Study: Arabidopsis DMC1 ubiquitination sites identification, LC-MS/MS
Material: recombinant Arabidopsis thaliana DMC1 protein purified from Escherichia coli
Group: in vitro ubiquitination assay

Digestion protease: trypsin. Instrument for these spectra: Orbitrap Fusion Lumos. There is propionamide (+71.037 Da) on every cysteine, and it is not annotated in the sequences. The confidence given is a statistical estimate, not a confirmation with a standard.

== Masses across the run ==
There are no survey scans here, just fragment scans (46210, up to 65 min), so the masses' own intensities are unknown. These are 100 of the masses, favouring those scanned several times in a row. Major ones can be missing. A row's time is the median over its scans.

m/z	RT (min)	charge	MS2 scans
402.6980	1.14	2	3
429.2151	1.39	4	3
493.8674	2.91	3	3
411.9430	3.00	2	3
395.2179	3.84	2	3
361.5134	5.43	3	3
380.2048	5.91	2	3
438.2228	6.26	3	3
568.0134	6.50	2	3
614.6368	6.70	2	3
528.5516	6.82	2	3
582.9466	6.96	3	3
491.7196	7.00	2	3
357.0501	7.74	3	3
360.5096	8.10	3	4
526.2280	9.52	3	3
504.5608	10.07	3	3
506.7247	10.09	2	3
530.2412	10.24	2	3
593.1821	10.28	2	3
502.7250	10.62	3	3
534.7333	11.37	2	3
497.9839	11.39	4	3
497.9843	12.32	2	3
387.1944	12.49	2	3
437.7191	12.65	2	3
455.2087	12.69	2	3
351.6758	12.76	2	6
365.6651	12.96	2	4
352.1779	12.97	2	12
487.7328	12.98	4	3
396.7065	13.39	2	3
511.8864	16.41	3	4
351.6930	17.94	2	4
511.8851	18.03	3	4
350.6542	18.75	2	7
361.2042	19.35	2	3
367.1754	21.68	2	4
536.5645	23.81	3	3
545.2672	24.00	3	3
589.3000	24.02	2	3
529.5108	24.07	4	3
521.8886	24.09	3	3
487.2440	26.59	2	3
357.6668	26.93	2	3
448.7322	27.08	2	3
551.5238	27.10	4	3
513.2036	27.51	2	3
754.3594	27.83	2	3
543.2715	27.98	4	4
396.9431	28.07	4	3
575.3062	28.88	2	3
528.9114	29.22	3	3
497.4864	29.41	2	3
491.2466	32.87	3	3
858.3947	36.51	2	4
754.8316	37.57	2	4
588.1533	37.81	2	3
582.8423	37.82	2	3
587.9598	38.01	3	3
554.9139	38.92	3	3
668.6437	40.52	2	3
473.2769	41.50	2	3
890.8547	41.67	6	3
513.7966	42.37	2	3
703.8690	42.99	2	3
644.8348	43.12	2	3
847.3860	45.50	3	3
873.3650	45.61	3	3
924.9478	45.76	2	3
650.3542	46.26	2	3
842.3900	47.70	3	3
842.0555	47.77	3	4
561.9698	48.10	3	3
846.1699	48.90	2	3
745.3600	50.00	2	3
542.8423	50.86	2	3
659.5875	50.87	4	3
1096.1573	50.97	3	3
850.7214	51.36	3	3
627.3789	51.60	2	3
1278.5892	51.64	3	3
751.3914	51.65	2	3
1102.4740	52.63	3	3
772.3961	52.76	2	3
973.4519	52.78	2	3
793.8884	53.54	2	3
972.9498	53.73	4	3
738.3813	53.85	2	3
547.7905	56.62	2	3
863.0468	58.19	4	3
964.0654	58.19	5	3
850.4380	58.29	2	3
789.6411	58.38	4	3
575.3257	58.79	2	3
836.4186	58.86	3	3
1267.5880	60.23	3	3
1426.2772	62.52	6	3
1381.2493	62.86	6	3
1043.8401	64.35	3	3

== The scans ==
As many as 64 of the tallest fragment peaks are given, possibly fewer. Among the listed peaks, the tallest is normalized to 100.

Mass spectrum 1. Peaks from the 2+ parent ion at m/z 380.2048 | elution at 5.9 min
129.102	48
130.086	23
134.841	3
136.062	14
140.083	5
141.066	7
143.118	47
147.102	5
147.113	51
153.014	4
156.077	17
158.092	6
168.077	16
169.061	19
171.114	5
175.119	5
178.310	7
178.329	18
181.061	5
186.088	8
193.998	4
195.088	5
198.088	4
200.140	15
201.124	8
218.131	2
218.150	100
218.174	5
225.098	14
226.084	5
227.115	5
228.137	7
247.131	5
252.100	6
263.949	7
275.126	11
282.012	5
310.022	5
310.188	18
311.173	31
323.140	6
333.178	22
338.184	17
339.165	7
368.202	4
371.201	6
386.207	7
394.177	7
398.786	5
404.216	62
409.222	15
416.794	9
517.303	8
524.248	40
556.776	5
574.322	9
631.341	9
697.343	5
Proposed sequence: QGGIADAK, probability 0.99
Peak labels: y1 = 147.113, y2 = 218.150, y3 = 333.178, y4 = 404.216, y5 = 517.303, y6 = 574.322, y7 = 631.341, b2 = 186.088, y1-H2O = 129.102, y1-NH3 = 130.086, y2-H2O = 200.140, y2-NH3 = 201.124, y4-H2O = 386.207, b2-H2O = 168.077, b2-NH3 = 169.061, b3-H2O = 225.098, b3-NH3 = 226.084, b4-H2O = 338.184, b4-NH3 = 339.165, b5-H2O = 409.222, b6-H2O = 524.248, a2 = 158.092, precursor-H2O++ = 371.201, int. GI-CO = 143.118, int. GI = 171.114, int. GGI = 228.137

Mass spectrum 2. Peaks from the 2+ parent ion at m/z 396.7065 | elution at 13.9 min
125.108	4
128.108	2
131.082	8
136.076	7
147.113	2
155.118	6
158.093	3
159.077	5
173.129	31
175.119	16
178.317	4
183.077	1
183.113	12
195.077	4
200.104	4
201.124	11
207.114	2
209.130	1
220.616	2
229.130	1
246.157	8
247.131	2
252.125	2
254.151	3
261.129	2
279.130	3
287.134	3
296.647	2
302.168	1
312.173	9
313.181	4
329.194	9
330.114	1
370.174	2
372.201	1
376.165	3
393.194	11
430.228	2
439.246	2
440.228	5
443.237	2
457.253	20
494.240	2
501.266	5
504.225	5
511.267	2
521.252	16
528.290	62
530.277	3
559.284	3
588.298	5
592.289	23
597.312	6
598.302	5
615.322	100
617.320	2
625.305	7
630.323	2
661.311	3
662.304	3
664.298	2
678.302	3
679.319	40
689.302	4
Proposed sequence: LSAQM(ox)AR, probability 0.99
Peak labels: y1 = 175.119, y2 = 246.157, y3 = 393.194, y4 = 521.252, y4++ = 261.129, y5 = 592.289, y5++ = 296.647, y6 = 679.319, b2 = 201.124, y1-NH3 = 158.093, y2-NH3 = 229.130, y3-CH4SO = 329.194, y3-NH3 = 376.165, y4-CH4SO = 457.253, y4-NH3 = 504.225, y5-CH4SO = 528.290, y6-CH4SO = 615.322, y6-H2O = 661.311, b2-H2O = 183.113, b3-H2O = 254.151, a2 = 173.129, int. SAQ = 287.134

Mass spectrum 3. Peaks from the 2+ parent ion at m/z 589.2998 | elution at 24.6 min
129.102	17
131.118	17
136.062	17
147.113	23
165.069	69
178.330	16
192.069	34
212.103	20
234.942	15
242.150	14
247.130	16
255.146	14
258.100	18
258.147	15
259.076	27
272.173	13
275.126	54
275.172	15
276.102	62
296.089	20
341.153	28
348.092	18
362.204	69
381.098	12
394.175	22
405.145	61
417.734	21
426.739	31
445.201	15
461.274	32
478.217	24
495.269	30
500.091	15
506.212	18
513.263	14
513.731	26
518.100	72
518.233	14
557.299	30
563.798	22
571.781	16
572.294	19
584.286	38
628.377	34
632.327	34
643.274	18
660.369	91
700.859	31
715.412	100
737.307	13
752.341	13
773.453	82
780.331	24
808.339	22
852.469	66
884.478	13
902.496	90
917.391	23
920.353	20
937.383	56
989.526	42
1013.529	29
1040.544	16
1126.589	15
Proposed sequence: M(ox)QELAQVSQK, probability 0.99
Peak labels: y1 = 147.113, y2 = 275.172, y3 = 362.204, y4 = 461.274, y6 = 660.369, y7 = 773.453, y8 = 902.496, b2 = 276.102, b3 = 405.145, b4 = 518.233, y1-H2O = 129.102, y2-NH3 = 258.147, y8-H2O = 884.478, y9-NH3 = 1013.529, b2-CH4SO = 212.103, b2-NH3 = 259.076, precursor-CH4SO++ = 557.299

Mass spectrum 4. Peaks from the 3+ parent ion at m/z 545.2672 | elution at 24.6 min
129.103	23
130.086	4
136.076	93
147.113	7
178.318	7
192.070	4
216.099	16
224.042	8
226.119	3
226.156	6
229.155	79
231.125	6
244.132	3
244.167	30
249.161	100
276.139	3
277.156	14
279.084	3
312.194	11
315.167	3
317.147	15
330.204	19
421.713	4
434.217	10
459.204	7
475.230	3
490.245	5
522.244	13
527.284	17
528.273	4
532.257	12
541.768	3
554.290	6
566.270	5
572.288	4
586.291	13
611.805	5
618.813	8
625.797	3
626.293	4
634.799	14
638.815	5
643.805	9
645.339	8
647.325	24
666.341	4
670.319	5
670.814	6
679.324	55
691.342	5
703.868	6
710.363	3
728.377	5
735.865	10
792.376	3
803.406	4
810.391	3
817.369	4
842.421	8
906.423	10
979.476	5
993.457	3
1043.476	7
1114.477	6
Proposed sequence: YIADKHNM(ox)LGGCPK, probability 0.99
Peak labels: y1 = 147.113, y2 = 244.167, y4 = 475.230, y5 = 532.257, y6 = 645.339, y7 = 792.376, y8 = 906.423, y9 = 1043.476, y9++ = 522.244, y10++ = 586.291, y11++ = 643.805, y12++ = 679.324, y13++ = 735.865, b2 = 277.156, b6 = 728.377, b7 = 842.421, b7++ = 421.713, y1-H2O = 129.103, y1-NH3 = 130.086, y2-H2O = 226.156, y9-CH4SO = 979.476, y9-CH4SO++ = 490.245, y10-CH4SO++ = 554.290, y11-CH4SO++ = 611.805, y11-H2O++ = 634.799, y12-CH4SO++ = 647.325, y12-H2O++ = 670.319, y12-NH3++ = 670.814, y13-CH4SO++ = 703.868, b6-H2O = 710.363, a2 = 249.161, int. DK = 244.132, int. ADK = 315.167, imm. Y = 136.076

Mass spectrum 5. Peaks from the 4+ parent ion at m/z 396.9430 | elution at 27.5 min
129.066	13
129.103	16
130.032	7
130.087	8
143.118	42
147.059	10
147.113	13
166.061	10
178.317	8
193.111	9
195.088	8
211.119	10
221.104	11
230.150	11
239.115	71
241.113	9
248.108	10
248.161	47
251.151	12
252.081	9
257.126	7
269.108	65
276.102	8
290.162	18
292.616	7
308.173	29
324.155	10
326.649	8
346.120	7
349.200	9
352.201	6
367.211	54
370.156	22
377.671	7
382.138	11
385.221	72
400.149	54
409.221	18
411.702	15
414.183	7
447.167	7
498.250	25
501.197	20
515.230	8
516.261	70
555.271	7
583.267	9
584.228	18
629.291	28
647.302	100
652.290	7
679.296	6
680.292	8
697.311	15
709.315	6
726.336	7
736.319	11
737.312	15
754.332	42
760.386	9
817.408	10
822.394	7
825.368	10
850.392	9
Proposed sequence: AGIHTCNGLMMHTK, probability 0.99
Peak labels: y1 = 147.113, y2 = 248.161, y3 = 385.221, y3++ = 193.111, y4 = 516.261, y5 = 647.302, y5++ = 324.155, y6 = 760.386, y7 = 817.408, b2 = 129.066, b8 = 825.368, y1-H2O = 129.103, y1-NH3 = 130.087, y2-H2O = 230.150, y3-H2O = 367.211, y4-H2O = 498.250, y5-H2O = 629.291, int. GIH = 308.173, int. CNG = 346.120, int. IHT = 352.201, int. MHT = 370.156, int. MMH = 400.149, int. GIHT = 409.221, int. TCNG = 447.167, int. MMHT = 501.197

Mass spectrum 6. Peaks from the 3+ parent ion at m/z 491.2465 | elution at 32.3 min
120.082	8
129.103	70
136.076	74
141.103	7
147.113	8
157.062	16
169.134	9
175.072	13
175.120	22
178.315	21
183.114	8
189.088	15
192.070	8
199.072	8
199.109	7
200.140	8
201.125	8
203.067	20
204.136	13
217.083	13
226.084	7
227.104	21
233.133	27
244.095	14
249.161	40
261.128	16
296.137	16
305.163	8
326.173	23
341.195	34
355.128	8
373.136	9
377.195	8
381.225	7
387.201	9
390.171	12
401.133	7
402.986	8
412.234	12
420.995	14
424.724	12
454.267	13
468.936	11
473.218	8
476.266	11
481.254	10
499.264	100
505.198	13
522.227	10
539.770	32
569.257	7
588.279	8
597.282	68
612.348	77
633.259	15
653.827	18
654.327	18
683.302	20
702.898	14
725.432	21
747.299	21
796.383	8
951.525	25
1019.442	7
Proposed sequence: M(ox)LEDQNLISAHGK, probability 0.99
Peak labels: y1 = 147.113, y2 = 204.136, y3 = 341.195, y4 = 412.234, y5 = 499.264, y6 = 612.348, y7 = 725.432, b2 = 261.128, b3 = 390.171, b4 = 505.198, b5 = 633.259, b6 = 747.299, y1-H2O = 129.103, y5-H2O = 481.254, b3-CH4SO = 326.173, b5-CH4SO = 569.257, b6-CH4SO = 683.302, b7-CH4SO = 796.383, a2 = 233.133, int. SAH = 296.137, int. EDQ-H2O = 355.128, int. EDQ = 373.136

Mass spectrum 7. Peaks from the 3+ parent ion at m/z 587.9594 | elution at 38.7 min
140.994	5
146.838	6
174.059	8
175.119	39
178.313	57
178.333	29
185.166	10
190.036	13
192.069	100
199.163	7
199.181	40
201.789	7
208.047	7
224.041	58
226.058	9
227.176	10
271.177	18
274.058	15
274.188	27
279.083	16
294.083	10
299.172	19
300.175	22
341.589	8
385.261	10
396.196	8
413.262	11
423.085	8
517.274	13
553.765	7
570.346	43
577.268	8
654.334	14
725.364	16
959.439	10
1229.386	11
Proposed sequence: LIEATQFSM(ox)AHQDVR, probability 0.99
Peak labels: y1 = 175.119, y2 = 274.188, y4 = 517.274, y5 = 654.334, y6 = 725.364, y8 = 959.439, b2 = 227.176, a2 = 199.181

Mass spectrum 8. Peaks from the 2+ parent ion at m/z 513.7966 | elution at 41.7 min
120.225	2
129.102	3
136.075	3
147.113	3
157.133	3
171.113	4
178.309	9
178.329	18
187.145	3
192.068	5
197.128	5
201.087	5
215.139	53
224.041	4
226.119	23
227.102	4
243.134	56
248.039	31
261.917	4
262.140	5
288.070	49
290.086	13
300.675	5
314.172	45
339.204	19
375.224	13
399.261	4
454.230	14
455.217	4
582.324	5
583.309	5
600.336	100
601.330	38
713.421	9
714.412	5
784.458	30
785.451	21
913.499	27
Proposed sequence: IEAIPQIDK, probability 0.99
Peak labels: y1 = 147.113, y2 = 262.140, y3 = 375.224, y5 = 600.336, y5++ = 300.675, y6 = 713.421, y7 = 784.458, y8 = 913.499, b2 = 243.134, b3 = 314.172, y1-H2O = 129.102, y5-H2O = 582.324, y5-NH3 = 583.309, a2 = 215.139, int. EA = 201.087, int. PQ = 226.119, int. IPQ = 339.204, int. PQID = 454.230

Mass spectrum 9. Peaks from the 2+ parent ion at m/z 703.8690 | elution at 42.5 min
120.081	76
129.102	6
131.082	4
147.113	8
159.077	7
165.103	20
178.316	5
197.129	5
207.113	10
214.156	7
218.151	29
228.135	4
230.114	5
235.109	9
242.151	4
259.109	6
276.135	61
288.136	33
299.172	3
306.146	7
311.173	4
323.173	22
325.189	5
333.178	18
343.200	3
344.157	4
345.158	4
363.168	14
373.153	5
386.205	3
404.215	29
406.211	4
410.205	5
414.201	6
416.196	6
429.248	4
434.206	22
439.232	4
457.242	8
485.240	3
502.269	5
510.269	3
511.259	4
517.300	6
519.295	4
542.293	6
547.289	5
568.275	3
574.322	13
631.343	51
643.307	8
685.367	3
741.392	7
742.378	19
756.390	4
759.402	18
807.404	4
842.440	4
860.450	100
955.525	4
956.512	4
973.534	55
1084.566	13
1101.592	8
Relative to scan 1, the neutral mass is about 647.33 Da heavier. The peaks in common include that scan's y1, y2, y3, y4, y5, y6 and y7.
Proposed sequence: ASFQITQGGIADAK, probability 0.99
Peak labels: y1 = 147.113, y2 = 218.151, y3 = 333.178, y4 = 404.215, y5 = 517.300, y6 = 574.322, y7 = 631.343, y8 = 759.402, y9 = 860.450, y10 = 973.534, y11 = 1101.592, b2 = 159.077, b3 = 306.146, b4 = 434.206, b5 = 547.289, y1-H2O = 129.102, y4-H2O = 386.205, y8-H2O = 741.392, y8-NH3 = 742.378, y9-H2O = 842.440, y10-H2O = 955.525, y10-NH3 = 956.512, y11-NH3 = 1084.566, y11-H2O++ = 542.293, b3-H2O = 288.136, b4-H2O = 416.196, a2 = 131.082, a4 = 406.211, a5 = 519.295, int. SF-CO = 207.113, int. QI-CO = 214.156, int. GGI = 228.135, int. TQ = 230.114, int. SF = 235.109, int. QI = 242.151, int. FQ = 276.135, int. GGIA = 299.172, int. QIT-H2O = 325.189, int. QIT = 343.200, int. TQGG = 344.157, int. SFQ-H2O = 345.158, int. SFQ = 363.168, imm. F = 120.081

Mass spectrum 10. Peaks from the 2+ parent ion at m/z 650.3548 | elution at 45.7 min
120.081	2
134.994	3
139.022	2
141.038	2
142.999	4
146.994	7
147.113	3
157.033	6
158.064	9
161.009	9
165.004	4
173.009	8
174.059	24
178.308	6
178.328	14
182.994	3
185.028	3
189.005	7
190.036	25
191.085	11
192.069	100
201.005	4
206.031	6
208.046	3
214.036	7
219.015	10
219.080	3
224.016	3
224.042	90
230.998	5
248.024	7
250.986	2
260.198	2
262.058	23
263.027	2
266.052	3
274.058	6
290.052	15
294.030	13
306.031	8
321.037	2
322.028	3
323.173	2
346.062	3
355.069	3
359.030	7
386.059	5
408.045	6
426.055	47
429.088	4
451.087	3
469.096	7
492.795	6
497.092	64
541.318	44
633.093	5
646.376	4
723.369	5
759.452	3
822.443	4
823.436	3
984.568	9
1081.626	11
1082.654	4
Proposed sequence: M(ox)APPQISAEVLK, probability 0.90
Peak labels: y1 = 147.113, y2 = 260.198, y6 = 646.376, y7 = 759.452, y9 = 984.568, y9++ = 492.795, y10 = 1081.626, y10++ = 541.318, b2 = 219.080, a2 = 191.085

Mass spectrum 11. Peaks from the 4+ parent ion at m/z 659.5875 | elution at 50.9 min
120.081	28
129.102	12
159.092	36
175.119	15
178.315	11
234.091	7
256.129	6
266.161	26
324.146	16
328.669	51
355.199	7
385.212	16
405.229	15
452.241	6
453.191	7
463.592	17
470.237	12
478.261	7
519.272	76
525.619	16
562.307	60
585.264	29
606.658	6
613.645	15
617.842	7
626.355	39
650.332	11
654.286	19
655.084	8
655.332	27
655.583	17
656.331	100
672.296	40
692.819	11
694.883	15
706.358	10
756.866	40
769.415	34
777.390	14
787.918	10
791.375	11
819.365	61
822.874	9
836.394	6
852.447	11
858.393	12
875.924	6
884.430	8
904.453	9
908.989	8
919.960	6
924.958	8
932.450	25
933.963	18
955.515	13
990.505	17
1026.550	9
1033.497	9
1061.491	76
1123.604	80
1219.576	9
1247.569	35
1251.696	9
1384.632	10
Proposed sequence: RTPDDSFLEWHKPASVLHNMVR, probability 0.99
Peak labels: y1 = 175.119, y3 = 405.229, y4 = 519.272, y5 = 656.331, y5++ = 328.669, y6 = 769.415, y6++ = 385.212, y8 = 955.515, y8++ = 478.261, y9 = 1026.550, y10 = 1123.604, y10++ = 562.307, y11 = 1251.696, y11++ = 626.355, y12++ = 694.883, y12+++ = 463.592, y13++ = 787.918, y13+++ = 525.619, y14++ = 852.447, y15++ = 908.989, b4 = 470.237, b5 = 585.264, b6 = 672.296, b7 = 819.365, b8 = 932.450, b9 = 1061.491, b10 = 1247.569, b11 = 1384.632, b11++ = 692.819, b12++ = 756.866, b15++ = 884.430, b16++ = 933.963, b17++ = 990.505, b18+++ = 706.358, y11-NH3++ = 617.842, b6-H2O = 654.286, b16-H2O++ = 924.958, a7 = 791.375, a8 = 904.453, a9 = 1033.497, a10 = 1219.576, precursor-H2O++++ = 655.084, precursor-NH3++++ = 655.332, int. PAS = 256.129, int. HK = 266.161, int. WH = 324.146, int. PASV = 355.199, int. WHK = 452.241, int. EWH = 453.191, imm. F = 120.081, imm. W = 159.092, precursor-NH3++++ 13C = 655.583

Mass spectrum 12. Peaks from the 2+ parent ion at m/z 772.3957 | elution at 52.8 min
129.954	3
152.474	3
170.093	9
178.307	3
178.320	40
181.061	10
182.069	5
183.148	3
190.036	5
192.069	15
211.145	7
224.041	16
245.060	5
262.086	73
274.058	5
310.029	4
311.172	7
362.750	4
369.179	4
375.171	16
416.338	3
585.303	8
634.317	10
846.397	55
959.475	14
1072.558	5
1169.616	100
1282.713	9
Proposed sequence: NM(ox)LPLLPDSEGSVR, probability 0.90
Peak labels: y6 = 634.317, y8 = 846.397, y9 = 959.475, y10 = 1072.558, y11 = 1169.616, y12 = 1282.713, b2 = 262.086, b3 = 375.171, b5 = 585.303, b2-NH3 = 245.060, b3-CH4SO = 311.172, int. LP-CO = 183.148, int. LP = 211.145

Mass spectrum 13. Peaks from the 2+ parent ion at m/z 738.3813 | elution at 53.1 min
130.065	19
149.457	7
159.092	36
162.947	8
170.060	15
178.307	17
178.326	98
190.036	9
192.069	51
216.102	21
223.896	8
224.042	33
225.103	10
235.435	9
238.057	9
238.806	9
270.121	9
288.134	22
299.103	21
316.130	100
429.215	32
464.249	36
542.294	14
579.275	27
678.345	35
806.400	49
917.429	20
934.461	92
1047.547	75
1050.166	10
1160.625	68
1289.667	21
Proposed sequence: WELLQQVDTSTR, probability 0.99
Peak labels: y4 = 464.249, y5 = 579.275, y6 = 678.345, y7 = 806.400, y8 = 934.461, y9 = 1047.547, y10 = 1160.625, y11 = 1289.667, b2 = 316.130, b3 = 429.215, b4 = 542.294, y8-NH3 = 917.429, a2 = 288.134, imm. W = 159.092

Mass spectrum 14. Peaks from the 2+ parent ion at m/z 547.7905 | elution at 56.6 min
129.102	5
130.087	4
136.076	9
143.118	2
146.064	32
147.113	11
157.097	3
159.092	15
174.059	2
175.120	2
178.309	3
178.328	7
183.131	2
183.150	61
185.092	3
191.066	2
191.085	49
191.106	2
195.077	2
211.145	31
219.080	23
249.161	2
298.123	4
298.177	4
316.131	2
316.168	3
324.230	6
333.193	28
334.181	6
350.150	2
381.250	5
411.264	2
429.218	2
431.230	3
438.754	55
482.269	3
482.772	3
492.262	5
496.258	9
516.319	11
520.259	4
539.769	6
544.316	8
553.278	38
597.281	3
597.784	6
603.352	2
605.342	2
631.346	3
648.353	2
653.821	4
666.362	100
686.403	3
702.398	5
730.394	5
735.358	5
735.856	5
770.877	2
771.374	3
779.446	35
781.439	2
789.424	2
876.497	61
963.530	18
Proposed sequence: MSPILGYWK, probability 0.99
Peak labels: y1 = 147.113, y2 = 333.193, y3 = 496.258, y4 = 553.278, y5 = 666.362, y6 = 779.446, y7 = 876.497, y7++ = 438.754, y8 = 963.530, y8++ = 482.269, b2 = 219.080, b3 = 316.131, b4 = 429.218, y1-H2O = 129.102, y1-NH3 = 130.087, y2-NH3 = 316.168, b3-H2O = 298.123, a2 = 191.085, int. SP-CO = 157.097, int. PI-CO = 183.150, int. SP = 185.092, int. PI = 211.145, int. SPI = 298.177, int. PIL = 324.230, int. YW = 350.150, int. PILG = 381.250, int. SPIL = 411.264, int. LGYW = 520.259, int. PILGY = 544.316, int. PILGYW = 730.394, imm. Y = 136.076, imm. W = 159.092, y8++ 13C = 482.772

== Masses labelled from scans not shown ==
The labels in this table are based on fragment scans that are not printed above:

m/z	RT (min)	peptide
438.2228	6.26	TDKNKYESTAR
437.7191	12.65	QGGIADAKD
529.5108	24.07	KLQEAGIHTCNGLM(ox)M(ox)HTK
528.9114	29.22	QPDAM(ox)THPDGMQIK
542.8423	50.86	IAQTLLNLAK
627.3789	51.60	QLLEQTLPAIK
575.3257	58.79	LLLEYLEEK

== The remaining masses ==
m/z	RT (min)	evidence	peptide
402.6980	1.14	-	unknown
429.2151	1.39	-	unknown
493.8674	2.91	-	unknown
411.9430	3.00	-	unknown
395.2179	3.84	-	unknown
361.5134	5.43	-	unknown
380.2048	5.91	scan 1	QGGIADAK
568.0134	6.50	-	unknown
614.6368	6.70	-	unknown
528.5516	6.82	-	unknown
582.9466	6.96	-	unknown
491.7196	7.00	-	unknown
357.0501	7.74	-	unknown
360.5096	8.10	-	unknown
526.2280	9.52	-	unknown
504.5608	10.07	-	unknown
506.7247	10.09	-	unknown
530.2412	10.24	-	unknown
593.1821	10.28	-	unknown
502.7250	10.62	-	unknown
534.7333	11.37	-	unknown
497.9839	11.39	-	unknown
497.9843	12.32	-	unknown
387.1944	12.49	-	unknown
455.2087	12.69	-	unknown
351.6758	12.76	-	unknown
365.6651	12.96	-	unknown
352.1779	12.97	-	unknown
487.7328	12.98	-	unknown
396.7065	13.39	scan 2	LSAQM(ox)AR
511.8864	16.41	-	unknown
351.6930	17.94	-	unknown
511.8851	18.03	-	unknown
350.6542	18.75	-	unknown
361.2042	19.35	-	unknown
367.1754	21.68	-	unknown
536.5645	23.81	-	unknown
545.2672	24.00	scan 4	YIADKHNM(ox)LGGCPK
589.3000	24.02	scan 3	M(ox)QELAQVSQK
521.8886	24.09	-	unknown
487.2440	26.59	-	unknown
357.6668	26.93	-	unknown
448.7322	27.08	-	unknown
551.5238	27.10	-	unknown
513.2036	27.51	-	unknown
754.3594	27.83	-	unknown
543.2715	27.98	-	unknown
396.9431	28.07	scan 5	AGIHTCNGLMMHTK
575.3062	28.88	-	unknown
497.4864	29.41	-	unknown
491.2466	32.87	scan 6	M(ox)LEDQNLISAHGK
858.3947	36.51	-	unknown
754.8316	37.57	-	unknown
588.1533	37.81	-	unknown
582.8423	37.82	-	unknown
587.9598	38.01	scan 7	LIEATQFSM(ox)AHQDVR
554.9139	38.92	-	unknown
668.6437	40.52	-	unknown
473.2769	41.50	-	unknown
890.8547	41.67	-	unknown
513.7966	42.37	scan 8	IEAIPQIDK
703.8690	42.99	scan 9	ASFQITQGGIADAK
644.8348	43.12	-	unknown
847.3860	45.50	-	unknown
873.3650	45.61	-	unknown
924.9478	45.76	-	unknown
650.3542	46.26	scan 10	M(ox)APPQISAEVLK
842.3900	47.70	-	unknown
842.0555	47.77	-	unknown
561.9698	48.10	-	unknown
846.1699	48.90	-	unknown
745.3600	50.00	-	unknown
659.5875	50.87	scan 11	RTPDDSFLEWHKPASVLHNMVR
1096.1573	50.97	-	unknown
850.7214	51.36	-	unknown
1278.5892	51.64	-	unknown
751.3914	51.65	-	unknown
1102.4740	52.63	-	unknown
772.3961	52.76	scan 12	NM(ox)LPLLPDSEGSVR
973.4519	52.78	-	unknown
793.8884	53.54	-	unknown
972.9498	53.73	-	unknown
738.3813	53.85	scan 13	WELLQQVDTSTR
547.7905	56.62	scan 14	MSPILGYWK
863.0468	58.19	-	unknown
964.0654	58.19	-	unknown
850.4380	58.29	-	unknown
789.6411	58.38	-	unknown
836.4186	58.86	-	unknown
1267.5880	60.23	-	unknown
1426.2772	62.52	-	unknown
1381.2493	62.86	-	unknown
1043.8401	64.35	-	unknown